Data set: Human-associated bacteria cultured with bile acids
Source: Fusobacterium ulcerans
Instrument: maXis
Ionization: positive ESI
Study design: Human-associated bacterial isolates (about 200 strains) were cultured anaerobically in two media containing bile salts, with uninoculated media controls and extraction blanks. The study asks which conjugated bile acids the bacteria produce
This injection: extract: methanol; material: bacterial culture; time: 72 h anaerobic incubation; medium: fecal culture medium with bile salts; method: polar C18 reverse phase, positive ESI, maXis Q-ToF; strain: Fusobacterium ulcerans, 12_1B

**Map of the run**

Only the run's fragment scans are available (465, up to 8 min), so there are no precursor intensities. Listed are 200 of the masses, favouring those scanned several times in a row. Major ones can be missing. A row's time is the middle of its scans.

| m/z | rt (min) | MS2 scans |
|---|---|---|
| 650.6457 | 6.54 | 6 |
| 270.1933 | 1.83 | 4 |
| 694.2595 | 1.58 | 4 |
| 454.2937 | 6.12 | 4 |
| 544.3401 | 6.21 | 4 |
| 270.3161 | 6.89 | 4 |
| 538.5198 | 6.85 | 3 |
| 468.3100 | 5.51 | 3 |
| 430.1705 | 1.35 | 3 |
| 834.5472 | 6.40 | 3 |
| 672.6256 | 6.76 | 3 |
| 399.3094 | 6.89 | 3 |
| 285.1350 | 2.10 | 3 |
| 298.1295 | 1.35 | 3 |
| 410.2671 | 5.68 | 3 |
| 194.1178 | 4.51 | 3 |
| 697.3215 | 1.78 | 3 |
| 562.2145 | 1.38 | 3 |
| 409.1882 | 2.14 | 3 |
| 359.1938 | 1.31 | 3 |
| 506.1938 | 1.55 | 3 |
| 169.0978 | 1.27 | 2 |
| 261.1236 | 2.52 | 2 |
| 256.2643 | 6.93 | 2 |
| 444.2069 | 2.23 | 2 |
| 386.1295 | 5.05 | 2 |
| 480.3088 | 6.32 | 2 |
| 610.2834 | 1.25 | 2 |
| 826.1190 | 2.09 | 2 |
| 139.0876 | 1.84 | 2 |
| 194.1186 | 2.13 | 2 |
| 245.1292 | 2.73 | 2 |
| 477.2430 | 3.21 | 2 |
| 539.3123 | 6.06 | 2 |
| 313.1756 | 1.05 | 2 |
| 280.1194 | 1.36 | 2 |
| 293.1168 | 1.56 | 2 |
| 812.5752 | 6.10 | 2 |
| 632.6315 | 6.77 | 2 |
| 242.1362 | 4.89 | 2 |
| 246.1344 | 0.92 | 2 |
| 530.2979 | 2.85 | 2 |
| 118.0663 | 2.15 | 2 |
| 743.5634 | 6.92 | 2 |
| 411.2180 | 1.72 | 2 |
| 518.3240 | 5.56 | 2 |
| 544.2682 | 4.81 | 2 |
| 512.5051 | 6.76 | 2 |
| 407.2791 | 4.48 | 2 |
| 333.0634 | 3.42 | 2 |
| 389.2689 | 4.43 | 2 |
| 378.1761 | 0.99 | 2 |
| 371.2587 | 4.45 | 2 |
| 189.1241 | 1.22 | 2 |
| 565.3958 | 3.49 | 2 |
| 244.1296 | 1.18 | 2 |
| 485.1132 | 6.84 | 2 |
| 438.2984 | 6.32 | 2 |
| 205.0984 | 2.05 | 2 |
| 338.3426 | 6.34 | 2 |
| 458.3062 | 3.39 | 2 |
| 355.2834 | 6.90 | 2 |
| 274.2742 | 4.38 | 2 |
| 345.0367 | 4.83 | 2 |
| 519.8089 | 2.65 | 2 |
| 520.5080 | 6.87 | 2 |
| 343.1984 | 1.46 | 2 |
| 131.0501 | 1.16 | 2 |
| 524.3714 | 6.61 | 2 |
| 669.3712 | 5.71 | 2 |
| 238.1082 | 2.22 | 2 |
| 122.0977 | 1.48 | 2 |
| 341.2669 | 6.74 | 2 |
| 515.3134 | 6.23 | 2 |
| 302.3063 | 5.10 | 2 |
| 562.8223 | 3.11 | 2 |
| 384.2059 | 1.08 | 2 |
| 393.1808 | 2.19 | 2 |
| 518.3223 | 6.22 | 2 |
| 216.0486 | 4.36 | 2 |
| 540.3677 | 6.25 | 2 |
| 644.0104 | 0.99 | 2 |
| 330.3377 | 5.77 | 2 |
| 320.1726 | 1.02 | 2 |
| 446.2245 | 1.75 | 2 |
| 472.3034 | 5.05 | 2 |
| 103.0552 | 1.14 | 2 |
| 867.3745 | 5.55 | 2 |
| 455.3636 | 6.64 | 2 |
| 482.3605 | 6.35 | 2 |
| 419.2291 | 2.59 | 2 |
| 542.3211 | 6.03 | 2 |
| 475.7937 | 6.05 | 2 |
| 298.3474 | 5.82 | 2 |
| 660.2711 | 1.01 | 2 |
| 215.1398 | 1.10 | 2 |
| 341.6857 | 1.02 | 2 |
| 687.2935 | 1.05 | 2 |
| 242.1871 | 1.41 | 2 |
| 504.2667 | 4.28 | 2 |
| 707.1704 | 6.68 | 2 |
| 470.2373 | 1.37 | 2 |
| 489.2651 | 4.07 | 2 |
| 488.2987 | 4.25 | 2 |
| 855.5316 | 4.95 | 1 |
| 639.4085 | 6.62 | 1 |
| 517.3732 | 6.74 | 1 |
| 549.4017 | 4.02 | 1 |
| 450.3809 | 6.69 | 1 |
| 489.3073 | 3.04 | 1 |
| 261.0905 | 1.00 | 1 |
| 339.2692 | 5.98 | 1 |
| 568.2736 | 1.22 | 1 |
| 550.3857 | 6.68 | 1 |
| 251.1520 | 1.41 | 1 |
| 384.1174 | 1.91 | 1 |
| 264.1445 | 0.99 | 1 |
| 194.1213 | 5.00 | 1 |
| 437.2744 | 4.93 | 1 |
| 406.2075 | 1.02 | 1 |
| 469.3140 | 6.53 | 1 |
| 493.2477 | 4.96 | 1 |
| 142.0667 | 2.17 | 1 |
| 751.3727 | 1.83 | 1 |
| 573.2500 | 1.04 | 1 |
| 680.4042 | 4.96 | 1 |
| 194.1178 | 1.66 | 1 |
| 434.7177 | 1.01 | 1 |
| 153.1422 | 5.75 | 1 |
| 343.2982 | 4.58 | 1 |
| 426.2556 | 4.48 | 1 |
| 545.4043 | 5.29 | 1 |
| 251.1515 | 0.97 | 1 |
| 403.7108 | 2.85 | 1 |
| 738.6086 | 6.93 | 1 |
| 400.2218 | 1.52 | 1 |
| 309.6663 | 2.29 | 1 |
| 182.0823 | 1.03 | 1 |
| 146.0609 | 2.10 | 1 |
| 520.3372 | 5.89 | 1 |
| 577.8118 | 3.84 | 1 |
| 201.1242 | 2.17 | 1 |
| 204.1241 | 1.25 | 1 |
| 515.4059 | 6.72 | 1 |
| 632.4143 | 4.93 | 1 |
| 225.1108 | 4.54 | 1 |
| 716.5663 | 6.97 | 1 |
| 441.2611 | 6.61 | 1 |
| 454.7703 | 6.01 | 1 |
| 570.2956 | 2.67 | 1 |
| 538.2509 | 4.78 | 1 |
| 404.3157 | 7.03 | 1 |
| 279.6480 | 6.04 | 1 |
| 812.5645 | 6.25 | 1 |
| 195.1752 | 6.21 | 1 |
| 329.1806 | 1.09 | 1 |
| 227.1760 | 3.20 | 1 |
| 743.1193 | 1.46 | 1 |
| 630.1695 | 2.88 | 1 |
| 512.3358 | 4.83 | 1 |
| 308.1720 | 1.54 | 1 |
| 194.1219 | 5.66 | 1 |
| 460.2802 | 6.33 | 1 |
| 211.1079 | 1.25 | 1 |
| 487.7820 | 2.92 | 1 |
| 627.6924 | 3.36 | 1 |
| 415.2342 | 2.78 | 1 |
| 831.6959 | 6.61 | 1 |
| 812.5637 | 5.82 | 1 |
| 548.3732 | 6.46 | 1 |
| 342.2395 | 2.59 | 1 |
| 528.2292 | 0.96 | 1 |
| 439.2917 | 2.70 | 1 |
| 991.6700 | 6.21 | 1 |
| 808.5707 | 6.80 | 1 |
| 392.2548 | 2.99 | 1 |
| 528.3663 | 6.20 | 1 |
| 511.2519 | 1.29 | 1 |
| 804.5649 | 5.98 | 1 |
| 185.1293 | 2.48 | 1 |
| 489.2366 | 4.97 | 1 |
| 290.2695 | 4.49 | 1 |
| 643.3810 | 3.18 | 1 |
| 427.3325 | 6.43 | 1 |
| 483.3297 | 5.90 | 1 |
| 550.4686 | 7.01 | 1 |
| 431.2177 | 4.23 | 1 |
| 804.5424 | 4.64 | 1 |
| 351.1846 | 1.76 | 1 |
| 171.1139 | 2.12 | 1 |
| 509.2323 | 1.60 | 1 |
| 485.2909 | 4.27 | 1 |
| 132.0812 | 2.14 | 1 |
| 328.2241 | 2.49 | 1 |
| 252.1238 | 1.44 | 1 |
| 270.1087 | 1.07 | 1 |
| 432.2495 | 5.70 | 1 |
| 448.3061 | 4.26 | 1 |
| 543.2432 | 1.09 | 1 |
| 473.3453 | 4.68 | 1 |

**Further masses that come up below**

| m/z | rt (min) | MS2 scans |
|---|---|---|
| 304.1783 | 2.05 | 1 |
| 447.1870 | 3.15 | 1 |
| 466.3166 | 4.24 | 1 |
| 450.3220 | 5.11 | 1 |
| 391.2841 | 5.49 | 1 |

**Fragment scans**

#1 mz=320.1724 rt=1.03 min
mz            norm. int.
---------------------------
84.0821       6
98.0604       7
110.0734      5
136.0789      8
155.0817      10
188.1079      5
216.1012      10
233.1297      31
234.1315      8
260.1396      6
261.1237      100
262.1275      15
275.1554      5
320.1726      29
[M+H]+ of C15H21N5O3; a weak lead is N=C(N)NCCCC1NC(=O)C(Cc2ccc(O)cc2)NC1=O or something close to it.
Annotated peaks: 84.0821 C5H10N+; 98.0604 C5H8NO+; 155.0817 C7H11N2O2+; 188.1079 C12H14NO+; 216.1012 C11H12N4O+•; 233.1297 C13H17N2O2+ loss of C2H5N3O; 260.1396 C14H18N3O2+ loss of CH4N2O; 320.1726 C15H22N5O3+ (precursor)

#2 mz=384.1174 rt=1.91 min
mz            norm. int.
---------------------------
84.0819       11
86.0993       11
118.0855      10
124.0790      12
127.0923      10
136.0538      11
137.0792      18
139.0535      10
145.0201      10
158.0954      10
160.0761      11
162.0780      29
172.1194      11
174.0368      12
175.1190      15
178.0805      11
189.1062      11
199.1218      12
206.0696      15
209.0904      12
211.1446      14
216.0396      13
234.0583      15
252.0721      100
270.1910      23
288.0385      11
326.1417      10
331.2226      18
[M+H]+ of C14H17N5O8; a weak lead is S-N6-succinyladenosine, O=C(O)CC(Nc1ncnc2c1ncn2C1OC(CO)C(O)C1O)C(=O)O or something close to it. This scan alone may not settle the call.
Possible structures for C14H17N5O8 [M+H]+ (probability): S-N6-succinyladenosine, O=C(O)CC(Nc1ncnc2c1ncn2C1OC(CO)C(O)C1O)C(=O)O, p=42%; not listed, p=58%
Annotated peaks: 84.0819 C5H10N+; 160.0761 C10H10NO+; 162.0780 C7H8N5+; 172.1194 C6H14N5O+; 216.0396 C7H8N2O6+•; 252.0721 C8H14NO8+; 288.0385 C11H6N5O5+

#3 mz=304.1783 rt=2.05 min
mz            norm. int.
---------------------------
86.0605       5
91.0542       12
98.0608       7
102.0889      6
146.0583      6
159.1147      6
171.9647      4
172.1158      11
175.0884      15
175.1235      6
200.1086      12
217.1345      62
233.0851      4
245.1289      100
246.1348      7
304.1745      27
[M+H]+ of C15H21N5O2; probably N=C(N)NCCCC1NC(=O)C(Cc2ccccc2)NC1=O or a near isomer. Likely class: Carboxylic acids and derivatives.
Annotated peaks: 86.0605 C4H8NO+; 91.0542 C7H7+; 98.0608 C5H8NO+; 175.0884 C10H11N2O+; 175.1235 C11H15N2+; 200.1086 C13H14NO+; 217.1345 C13H17N2O+ loss of C2H5N3O; 245.1289 C14H17N2O2+ loss of CH5N3

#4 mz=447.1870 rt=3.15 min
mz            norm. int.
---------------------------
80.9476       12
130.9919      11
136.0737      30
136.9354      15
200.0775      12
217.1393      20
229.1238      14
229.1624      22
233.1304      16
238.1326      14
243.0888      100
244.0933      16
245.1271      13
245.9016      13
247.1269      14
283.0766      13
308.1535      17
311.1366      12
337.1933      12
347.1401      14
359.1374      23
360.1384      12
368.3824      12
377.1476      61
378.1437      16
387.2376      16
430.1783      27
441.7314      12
[M+H]+ of C21H26N4O7; best candidate, uncertain: CCCC(=O)OCC(O)C(O)C(O)Cn1c2nc(=O)[nH]c(=O)c-2nc2cc(C)c(C)cc21.
Possible structures for C21H26N4O7 [M+H]+ (probability): CCCC(=O)OCC(O)C(O)C(O)Cn1c2nc(=O)[nH]c(=O)c-2nc2cc(C)c(C)cc21, p=67%; not listed, p=33%
Annotated peaks: 200.0775 C5H14NO7+; 229.1238 C15H17O2+; 233.1304 C13H17N2O2+; 238.1326 C12H18N2O3+•; 308.1535 C19H20N2O2+•; 311.1366 C13H19N4O5+; 347.1401 C18H21NO6+•; 359.1374 C17H19N4O5+ loss of C4H8O2; 377.1476 C17H21N4O6+ loss of C4H6O; 378.1437 C18H22N2O7+•

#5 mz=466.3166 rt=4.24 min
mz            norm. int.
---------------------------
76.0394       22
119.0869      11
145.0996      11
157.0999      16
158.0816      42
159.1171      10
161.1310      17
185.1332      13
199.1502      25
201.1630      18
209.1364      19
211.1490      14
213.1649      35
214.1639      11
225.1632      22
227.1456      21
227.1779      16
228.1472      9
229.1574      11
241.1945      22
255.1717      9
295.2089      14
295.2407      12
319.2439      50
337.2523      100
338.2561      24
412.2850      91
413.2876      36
[M+H]+ of C26H43NO6, probably glycocholic acid, CC(CCC(=O)NCC(=O)O)C1CCC2C3C(O)CC4CC(O)CCC4(C)C3CC(O)C12C.

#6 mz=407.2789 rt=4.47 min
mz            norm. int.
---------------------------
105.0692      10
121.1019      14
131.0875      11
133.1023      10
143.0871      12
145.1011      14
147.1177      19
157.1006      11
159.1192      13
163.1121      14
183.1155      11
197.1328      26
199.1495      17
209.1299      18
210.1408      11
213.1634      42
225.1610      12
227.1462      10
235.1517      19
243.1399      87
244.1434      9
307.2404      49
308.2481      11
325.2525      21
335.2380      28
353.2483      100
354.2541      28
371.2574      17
[M+H]+ of C24H38O5, probably 3-alpha-7-beta-12-keto, CC(CCC(=O)O)C1CCC2C3C(O)CC4CC(O)CCC4(C)C3CC(=O)C12C.

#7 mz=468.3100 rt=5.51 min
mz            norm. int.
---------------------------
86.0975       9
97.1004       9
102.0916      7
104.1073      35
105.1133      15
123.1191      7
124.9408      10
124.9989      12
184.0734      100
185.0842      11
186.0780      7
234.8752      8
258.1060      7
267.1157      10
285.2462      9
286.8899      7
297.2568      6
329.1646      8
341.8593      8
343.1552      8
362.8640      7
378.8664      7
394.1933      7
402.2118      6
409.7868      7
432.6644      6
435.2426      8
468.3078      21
Fragments are those of a lysophosphatidylcholine. Mass fits LPC 14:0, C22H46NO7P, as [M+H]+.
Annotated peaks: 86.0975 C5H12N+; 102.0916 C5H12NO+; 104.1073 C5H14NO+; 184.0734 C5H15NO4P+; 185.0842 C12H11NO+•; 468.3078 C22H47NO7P+ (precursor)

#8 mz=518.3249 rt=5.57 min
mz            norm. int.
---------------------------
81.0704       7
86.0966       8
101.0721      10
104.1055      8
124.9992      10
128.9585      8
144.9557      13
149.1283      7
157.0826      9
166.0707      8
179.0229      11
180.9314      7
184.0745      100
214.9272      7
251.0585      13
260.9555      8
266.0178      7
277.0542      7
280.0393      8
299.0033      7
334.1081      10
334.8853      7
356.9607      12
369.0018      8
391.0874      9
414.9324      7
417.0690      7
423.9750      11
A weak lead: LPC 18:3, C26H48NO7P, [M+H]+.
Annotated peaks: 81.0704 C6H9+; 86.0966 C5H12N+; 179.0229 C8H5NO4+•; 184.0745 C5H15NO4P+; 334.1081 C13H21NO7P+

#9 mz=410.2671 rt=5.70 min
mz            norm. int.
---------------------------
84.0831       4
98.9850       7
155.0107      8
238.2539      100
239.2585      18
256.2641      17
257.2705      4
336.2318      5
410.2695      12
Lipid LPE O-14:1 (C19H40NO6P, [M+H]+); chains and positions are not fixed.
Annotated peaks: 98.9850 H4O4P+; 155.0107 C3H8O5P+; 238.2539 C16H32N+; 256.2641 C16H34NO+; 336.2318 C16H35NO4P+ loss of C3H6O2; 410.2695 C19H41NO6P+ (precursor)

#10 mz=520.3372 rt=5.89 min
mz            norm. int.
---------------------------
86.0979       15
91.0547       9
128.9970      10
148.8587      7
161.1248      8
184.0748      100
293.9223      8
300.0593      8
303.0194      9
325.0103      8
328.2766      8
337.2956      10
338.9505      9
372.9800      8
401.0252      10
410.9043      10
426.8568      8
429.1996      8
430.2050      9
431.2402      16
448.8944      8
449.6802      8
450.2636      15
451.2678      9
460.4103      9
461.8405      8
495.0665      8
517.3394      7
A weak lead: LPC 18:2, C26H50NO7P, [M+H]+. This scan alone may not settle the call.
Annotated peaks: 91.0547 C7H7+; 184.0748 C5H15NO4P+; 450.2636 C21H41NO7P+ loss of C5H10

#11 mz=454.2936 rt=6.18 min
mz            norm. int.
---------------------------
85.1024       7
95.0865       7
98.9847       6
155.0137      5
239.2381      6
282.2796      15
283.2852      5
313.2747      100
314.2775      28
[M+H]+ of LPE 16:0, C21H44NO7P (rule-based lipid annotation). Branching and the place of the chain on the backbone are not determined.
Annotated peaks: 85.1024 C6H13+; 95.0865 C7H11+; 98.9847 H4O4P+; 239.2381 C16H31O+; 282.2796 C18H36NO+; 313.2747 C19H37O3+

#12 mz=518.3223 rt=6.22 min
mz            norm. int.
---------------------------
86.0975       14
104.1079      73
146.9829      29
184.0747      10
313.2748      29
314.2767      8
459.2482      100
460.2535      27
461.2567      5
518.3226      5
C24H50NO7P, seen as [M+Na]+: LPC 16:0.
Annotated peaks: 86.0975 C5H12N+; 104.1079 C5H14NO+; 146.9829 C2H5NaO4P+; 313.2748 C19H37O3+; 459.2482 C21H41NaO7P+ loss of C3H9N; 518.3226 C24H50NNaO7P+ (precursor)

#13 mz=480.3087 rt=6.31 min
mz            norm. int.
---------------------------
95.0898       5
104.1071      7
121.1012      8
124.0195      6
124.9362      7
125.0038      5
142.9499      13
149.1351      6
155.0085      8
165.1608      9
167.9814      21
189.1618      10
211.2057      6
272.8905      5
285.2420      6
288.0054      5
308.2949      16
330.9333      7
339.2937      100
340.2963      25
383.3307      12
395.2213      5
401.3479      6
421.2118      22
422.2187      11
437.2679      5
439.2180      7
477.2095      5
Level 3: LPE 18:1 | C23H46NO7P | [M+H]+.
Annotated peaks: 121.1012 C9H13+; 211.2057 C14H27O+; 308.2949 C20H38NO+; 395.2213 C18H36O7P+ loss of C5H11N; 437.2679 C21H42O7P+ loss of C2H5N

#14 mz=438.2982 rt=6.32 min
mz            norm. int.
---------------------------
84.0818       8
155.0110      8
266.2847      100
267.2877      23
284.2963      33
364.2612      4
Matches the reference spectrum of LPE O-16:1: C21H44NO6P, ion [M+H]+. Double-bond position and branching are not determined.
Annotated peaks: 84.0818 C5H10N+; 155.0110 C3H8O5P+; 266.2847 C18H36N+; 284.2963 C18H38NO+; 364.2612 C18H39NO4P+ loss of C3H6O2

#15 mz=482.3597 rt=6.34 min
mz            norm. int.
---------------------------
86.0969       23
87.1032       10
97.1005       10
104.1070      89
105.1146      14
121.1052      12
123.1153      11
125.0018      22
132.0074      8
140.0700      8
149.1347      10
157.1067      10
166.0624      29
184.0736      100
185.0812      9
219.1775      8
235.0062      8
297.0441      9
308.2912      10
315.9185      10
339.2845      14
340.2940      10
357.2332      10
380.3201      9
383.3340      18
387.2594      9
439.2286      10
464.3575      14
Likely the lipid LPC O-16:0 (C24H52NO6P, [M+H]+). This scan alone may not settle the call.
Annotated peaks: 86.0969 C5H12N+; 104.1070 C5H14NO+; 166.0624 C9H10O3+•; 184.0736 C5H15NO4P+; 380.3201 C23H42NO3+

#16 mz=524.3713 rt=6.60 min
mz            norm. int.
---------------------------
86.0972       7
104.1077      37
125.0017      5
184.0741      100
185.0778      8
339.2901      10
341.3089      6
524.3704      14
[M+H]+ of LPC 18:0, C26H54NO7P (rule-based lipid annotation). The spectrum gives chain length, not branching or attachment site.
Annotated peaks: 86.0972 C5H12N+; 104.1077 C5H14NO+; 184.0741 C5H15NO4P+; 339.2901 C21H39O3+; 524.3704 C26H55NO7P+ (precursor)

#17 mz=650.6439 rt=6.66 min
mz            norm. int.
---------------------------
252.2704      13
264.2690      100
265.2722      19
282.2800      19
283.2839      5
The fragments point to ceramide: Cer 18:1;O2/24:0, C42H83NO3, [M+H]+.
Annotated peaks: 252.2704 C17H34N+; 264.2690 C18H34N+; 282.2800 C18H36NO+

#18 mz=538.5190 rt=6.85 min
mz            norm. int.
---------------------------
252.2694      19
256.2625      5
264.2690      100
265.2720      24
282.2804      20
The fragments point to ceramide: Cer 18:1;O2/16:0, C34H67NO3, [M+H]+.
Annotated peaks: 252.2694 C17H34N+; 264.2690 C18H34N+; 282.2804 C18H36NO+

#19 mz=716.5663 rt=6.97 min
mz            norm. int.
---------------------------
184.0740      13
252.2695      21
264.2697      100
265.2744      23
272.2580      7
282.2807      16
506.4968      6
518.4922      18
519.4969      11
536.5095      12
Likely the lipid HexCer 34:1;O3 (C40H77NO9, [M+H]+).
Annotated peaks: 252.2695 C17H34N+; 264.2697 C18H34N+; 282.2807 C18H36NO+; 506.4968 C33H64NO2+; 519.4969 C38H63+; 536.5095 C34H66NO3+

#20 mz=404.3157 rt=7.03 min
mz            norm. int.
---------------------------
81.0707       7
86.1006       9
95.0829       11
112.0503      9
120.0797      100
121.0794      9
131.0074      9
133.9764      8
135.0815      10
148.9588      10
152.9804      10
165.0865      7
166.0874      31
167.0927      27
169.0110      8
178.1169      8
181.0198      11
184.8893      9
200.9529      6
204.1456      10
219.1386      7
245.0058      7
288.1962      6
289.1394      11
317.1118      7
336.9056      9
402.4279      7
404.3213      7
[M+H]+ of C25H41NO3; a weak lead is Phe-C16:0, CCCCCCCCCCCCCCCC(=O)NC(Cc1ccccc1)C(=O)O or something close to it. Likely class: Carboxylic acids and derivatives.
Annotated peaks: 81.0707 C6H9+; 135.0815 C9H11O+; 166.0874 C9H12NO2+; 219.1386 C14H19O2+; 288.1962 C18H26NO2+; 404.3213 C25H42NO3+ (precursor)

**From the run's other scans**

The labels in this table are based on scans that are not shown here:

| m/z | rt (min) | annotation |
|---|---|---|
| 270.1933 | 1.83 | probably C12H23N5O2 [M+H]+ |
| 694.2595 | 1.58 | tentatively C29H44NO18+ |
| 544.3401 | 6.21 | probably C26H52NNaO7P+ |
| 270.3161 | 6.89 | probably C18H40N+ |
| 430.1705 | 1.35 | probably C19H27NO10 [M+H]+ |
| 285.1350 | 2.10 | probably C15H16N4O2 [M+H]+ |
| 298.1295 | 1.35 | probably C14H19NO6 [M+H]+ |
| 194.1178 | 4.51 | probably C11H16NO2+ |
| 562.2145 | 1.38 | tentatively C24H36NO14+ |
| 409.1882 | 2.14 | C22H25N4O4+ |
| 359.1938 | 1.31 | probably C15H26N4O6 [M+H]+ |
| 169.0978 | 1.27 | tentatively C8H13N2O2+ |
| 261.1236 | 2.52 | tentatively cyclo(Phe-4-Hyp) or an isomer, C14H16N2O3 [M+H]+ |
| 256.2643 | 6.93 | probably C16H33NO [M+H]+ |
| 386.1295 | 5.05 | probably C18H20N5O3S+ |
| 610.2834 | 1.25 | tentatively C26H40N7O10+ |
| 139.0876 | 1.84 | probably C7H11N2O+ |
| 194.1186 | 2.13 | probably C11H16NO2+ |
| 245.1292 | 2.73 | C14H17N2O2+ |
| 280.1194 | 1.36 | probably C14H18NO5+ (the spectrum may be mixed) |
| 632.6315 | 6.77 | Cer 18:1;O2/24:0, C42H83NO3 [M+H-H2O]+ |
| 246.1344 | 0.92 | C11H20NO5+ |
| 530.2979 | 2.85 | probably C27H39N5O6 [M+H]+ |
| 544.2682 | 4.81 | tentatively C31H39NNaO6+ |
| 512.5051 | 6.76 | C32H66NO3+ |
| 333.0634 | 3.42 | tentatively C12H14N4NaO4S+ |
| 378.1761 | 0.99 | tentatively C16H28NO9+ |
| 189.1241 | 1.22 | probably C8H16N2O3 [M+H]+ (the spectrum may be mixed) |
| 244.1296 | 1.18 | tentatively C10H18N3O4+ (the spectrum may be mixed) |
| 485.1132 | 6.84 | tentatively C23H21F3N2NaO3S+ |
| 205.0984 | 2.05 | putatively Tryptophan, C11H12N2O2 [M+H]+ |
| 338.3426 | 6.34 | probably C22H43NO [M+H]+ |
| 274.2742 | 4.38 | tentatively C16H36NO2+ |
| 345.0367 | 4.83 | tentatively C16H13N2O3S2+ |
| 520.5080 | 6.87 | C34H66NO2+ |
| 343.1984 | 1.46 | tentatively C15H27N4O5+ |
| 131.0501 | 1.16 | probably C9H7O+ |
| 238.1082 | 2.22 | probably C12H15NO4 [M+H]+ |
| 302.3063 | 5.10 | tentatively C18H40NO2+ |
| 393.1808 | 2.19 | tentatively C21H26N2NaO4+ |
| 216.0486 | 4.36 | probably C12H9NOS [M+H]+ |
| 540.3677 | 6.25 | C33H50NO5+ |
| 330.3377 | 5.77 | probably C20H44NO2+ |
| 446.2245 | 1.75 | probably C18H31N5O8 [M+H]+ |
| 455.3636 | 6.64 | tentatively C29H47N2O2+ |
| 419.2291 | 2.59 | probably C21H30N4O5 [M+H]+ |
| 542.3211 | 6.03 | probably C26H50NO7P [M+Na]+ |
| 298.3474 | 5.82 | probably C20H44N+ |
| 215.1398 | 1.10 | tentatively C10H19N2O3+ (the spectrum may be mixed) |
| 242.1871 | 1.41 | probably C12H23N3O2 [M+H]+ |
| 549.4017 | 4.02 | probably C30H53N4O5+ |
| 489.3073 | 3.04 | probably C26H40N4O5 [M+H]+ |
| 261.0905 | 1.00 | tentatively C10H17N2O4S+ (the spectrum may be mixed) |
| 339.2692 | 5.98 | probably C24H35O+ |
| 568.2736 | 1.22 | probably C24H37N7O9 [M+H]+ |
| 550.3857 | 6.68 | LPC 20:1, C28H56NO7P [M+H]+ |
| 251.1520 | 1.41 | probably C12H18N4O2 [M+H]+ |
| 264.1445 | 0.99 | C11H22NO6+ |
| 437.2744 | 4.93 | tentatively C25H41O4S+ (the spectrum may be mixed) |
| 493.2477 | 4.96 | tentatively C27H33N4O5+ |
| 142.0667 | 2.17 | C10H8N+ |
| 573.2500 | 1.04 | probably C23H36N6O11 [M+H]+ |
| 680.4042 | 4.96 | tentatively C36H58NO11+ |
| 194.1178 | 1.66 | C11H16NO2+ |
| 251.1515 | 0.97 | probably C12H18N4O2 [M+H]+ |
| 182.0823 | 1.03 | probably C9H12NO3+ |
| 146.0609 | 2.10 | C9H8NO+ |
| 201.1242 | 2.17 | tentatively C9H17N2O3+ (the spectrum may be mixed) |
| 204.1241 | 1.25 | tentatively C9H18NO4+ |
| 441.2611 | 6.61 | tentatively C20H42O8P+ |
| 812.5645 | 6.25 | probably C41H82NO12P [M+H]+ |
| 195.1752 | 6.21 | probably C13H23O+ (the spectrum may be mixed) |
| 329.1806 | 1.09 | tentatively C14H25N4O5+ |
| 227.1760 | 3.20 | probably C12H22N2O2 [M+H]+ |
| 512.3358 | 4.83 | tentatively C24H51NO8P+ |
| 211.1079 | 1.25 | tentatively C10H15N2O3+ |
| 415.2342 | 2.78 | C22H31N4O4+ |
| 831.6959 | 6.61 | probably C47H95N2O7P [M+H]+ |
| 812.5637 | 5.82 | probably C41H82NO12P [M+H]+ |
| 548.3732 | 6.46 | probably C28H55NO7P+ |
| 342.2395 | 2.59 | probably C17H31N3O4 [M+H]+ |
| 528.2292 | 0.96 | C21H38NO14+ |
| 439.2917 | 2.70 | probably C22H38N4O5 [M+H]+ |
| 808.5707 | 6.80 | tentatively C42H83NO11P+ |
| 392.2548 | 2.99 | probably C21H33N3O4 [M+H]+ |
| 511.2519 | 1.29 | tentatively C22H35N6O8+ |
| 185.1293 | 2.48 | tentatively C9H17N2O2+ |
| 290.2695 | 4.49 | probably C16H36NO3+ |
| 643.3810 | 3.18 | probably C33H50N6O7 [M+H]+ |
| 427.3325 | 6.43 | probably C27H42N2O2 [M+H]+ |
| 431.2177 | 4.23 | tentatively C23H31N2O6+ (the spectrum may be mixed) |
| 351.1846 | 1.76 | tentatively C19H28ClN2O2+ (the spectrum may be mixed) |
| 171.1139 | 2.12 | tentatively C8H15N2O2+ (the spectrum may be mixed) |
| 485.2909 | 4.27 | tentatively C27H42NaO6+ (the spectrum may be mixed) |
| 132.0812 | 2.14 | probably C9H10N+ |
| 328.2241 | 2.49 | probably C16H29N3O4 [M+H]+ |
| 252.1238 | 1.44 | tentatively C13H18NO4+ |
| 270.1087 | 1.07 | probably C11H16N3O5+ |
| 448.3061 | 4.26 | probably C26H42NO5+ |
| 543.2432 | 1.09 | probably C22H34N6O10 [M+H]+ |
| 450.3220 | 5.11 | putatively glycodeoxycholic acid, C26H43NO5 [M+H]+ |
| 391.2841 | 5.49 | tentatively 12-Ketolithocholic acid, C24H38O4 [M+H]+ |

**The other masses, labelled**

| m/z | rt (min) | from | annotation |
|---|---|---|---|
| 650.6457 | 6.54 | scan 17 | Cer 18:1;O2/24:0, C42H83NO3 [M+H]+ |
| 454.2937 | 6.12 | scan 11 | LPE 16:0, C21H44NO7P [M+H]+ |
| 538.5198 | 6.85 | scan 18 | Cer 18:1;O2/16:0, C34H67NO3 [M+H]+ |
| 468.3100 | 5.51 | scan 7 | LPC 14:0, C22H46NO7P [M+H]+ |
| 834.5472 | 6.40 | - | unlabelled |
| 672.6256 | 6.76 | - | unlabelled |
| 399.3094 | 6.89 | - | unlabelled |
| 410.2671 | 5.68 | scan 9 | LPE O-14:1, C19H40NO6P [M+H]+ |
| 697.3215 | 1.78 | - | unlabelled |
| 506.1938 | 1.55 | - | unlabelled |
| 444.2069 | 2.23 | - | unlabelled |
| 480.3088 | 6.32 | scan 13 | LPE 18:1, C23H46NO7P [M+H]+ |
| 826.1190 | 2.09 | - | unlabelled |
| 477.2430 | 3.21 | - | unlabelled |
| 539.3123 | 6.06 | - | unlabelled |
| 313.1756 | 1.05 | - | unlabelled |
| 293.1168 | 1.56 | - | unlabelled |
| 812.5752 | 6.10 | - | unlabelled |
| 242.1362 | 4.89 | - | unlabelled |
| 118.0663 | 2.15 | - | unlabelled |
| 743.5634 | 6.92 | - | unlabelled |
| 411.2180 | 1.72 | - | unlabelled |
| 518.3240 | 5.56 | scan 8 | tentatively LPC 18:3, C26H48NO7P [M+H]+ |
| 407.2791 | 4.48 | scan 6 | likely 3-alpha-7-beta-12-keto, C24H38O5 [M+H]+ |
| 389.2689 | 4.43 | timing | probably [M+H-H2O]+ of the molecule that gives 407.2791 (likely 3-alpha-7-beta-12-keto) |
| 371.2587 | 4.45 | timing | probably [M+H-2H2O]+ of the molecule that gives 407.2791 (likely 3-alpha-7-beta-12-keto) |
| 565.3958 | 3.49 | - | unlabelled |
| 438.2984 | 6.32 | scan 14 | putatively LPE O-16:1, C21H44NO6P [M+H]+ |
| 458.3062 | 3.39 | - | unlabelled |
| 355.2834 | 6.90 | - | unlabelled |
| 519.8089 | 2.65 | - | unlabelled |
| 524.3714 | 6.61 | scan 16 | LPC 18:0, C26H54NO7P [M+H]+ |
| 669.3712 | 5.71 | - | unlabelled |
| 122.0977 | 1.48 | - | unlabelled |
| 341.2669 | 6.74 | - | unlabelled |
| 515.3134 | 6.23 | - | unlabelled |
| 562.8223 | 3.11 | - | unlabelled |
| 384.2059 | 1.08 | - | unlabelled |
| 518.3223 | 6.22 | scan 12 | putatively LPC 16:0, C24H50NO7P [M+Na]+ |
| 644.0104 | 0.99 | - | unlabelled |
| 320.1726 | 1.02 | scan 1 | tentatively N=C(N)NCCCC1NC(=O)C(Cc2ccc(O)cc2)NC1=O or an isomer, C15H21N5O3 [M+H]+ |
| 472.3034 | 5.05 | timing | probably [M+Na]+ of the molecule that gives 450.3220 (putatively glycodeoxycholic acid) |
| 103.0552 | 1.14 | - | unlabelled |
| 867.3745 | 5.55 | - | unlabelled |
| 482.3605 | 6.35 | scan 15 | likely LPC O-16:0, C24H52NO6P [M+H]+ |
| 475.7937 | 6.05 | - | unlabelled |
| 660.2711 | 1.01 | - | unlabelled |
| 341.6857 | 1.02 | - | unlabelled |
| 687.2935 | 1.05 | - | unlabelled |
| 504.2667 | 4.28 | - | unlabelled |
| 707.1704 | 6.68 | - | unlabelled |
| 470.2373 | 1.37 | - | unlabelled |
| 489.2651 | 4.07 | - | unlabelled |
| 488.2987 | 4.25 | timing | probably [M+Na]+ of the molecule that gives 466.3166 (likely glycocholic acid) |
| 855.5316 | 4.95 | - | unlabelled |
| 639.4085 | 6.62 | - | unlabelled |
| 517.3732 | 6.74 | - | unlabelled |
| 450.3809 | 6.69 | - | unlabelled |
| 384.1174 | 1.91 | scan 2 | tentatively S-N6-succinyladenosine or an isomer, C14H17N5O8 [M+H]+ |
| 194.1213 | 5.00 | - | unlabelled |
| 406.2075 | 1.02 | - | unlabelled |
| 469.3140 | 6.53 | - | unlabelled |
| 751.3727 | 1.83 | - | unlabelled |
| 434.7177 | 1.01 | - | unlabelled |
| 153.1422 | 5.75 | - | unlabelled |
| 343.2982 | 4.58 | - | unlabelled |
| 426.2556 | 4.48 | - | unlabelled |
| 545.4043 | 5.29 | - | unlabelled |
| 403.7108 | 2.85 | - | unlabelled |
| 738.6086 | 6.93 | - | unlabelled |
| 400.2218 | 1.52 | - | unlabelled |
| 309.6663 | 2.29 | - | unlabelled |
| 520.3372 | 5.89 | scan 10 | tentatively LPC 18:2, C26H50NO7P [M+H]+ |
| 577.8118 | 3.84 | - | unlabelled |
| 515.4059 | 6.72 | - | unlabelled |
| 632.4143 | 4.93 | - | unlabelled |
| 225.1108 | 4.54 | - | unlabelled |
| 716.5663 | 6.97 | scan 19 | likely HexCer 34:1;O3, C40H77NO9 [M+H]+ |
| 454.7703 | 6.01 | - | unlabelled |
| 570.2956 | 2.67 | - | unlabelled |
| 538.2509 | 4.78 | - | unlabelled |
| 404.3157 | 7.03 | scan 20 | tentatively Phe-C16:0 or an isomer, C25H41NO3 [M+H]+ |
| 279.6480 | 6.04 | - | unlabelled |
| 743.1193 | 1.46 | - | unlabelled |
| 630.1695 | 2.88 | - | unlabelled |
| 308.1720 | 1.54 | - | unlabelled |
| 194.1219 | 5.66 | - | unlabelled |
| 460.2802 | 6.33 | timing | probably [M+Na]+ of the molecule that gives 438.2984 (putatively LPE O-16:1) |
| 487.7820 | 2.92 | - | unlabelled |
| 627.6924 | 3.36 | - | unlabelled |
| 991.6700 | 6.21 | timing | probably [2M+H]+ of the molecule that gives 518.3223 (putatively LPC 16:0) |
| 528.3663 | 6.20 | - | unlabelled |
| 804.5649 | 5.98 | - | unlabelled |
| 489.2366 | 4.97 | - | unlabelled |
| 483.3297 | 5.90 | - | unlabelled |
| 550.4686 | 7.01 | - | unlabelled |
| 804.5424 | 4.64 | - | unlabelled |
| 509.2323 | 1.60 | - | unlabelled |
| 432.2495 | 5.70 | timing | probably [M+Na]+ of the molecule that gives 410.2671 (LPE O-14:1) |
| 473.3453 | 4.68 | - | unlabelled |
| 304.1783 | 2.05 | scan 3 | likely N=C(N)NCCCC1NC(=O)C(Cc2ccccc2)NC1=O or an isomer, C15H21N5O2 [M+H]+ |
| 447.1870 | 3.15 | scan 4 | tentatively CCCC(=O)OCC(O)C(O)C(O)Cn1c2nc(=O)[nH]c(=O)c-2nc2cc(C)c(C)cc21, C21H26N4O7 [M+H]+ |
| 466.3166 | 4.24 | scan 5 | likely glycocholic acid, C26H43NO6 [M+H]+ |

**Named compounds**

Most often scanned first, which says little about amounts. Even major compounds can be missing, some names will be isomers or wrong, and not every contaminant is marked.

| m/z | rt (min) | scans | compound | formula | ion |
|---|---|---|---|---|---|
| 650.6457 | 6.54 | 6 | Cer 18:1;O2/24:0 | C42H83NO3 | [M+H]+ |
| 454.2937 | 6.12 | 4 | LPE 16:0 | C21H44NO7P | [M+H]+ |
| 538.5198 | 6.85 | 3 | Cer 18:1;O2/16:0 | C34H67NO3 | [M+H]+ |
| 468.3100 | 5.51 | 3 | LPC 14:0 | C22H46NO7P | [M+H]+ |
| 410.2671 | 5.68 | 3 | LPE O-14:1 | C19H40NO6P | [M+H]+ |
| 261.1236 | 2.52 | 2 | tentatively cyclo(Phe-4-Hyp) or an isomer | C14H16N2O3 | [M+H]+ |
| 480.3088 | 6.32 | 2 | LPE 18:1 | C23H46NO7P | [M+H]+ |
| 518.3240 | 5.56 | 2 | tentatively LPC 18:3 | C26H48NO7P | [M+H]+ |
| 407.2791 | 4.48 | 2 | likely 3-alpha-7-beta-12-keto | C24H38O5 | [M+H]+ |
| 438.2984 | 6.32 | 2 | putatively LPE O-16:1 | C21H44NO6P | [M+H]+ |
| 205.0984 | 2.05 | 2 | putatively Tryptophan | C11H12N2O2 | [M+H]+ |
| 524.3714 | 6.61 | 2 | LPC 18:0 | C26H54NO7P | [M+H]+ |
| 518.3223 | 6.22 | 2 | putatively LPC 16:0 | C24H50NO7P | [M+Na]+ |
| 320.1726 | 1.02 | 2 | tentatively N=C(N)NCCCC1NC(=O)C(Cc2ccc(O)cc2)NC1=O or an isomer | C15H21N5O3 | [M+H]+ |
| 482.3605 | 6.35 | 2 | likely LPC O-16:0 | C24H52NO6P | [M+H]+ |
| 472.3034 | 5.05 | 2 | putatively glycodeoxycholic acid | C26H43NO5 | probably [M+Na]+ |
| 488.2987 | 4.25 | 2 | likely glycocholic acid | C26H43NO6 | probably [M+Na]+ |
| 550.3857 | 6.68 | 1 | LPC 20:1 | C28H56NO7P | [M+H]+ |
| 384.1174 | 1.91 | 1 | tentatively S-N6-succinyladenosine or an isomer | C14H17N5O8 | [M+H]+ |
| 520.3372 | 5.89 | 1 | tentatively LPC 18:2 | C26H50NO7P | [M+H]+ |
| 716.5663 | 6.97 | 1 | likely HexCer 34:1;O3 | C40H77NO9 | [M+H]+ |
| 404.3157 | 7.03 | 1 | tentatively Phe-C16:0 or an isomer | C25H41NO3 | [M+H]+ |
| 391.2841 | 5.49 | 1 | tentatively 12-Ketolithocholic acid | C24H38O4 | [M+H]+ |
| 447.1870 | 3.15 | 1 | tentatively CCCC(=O)OCC(O)C(O)C(O)Cn1c2nc(=O)[nH]c(=O)c-2nc2cc(C)c(C)cc21 | C21H26N4O7 | [M+H]+ |
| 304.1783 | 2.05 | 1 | likely N=C(N)NCCCC1NC(=O)C(Cc2ccccc2)NC1=O or an isomer | C15H21N5O2 | [M+H]+ |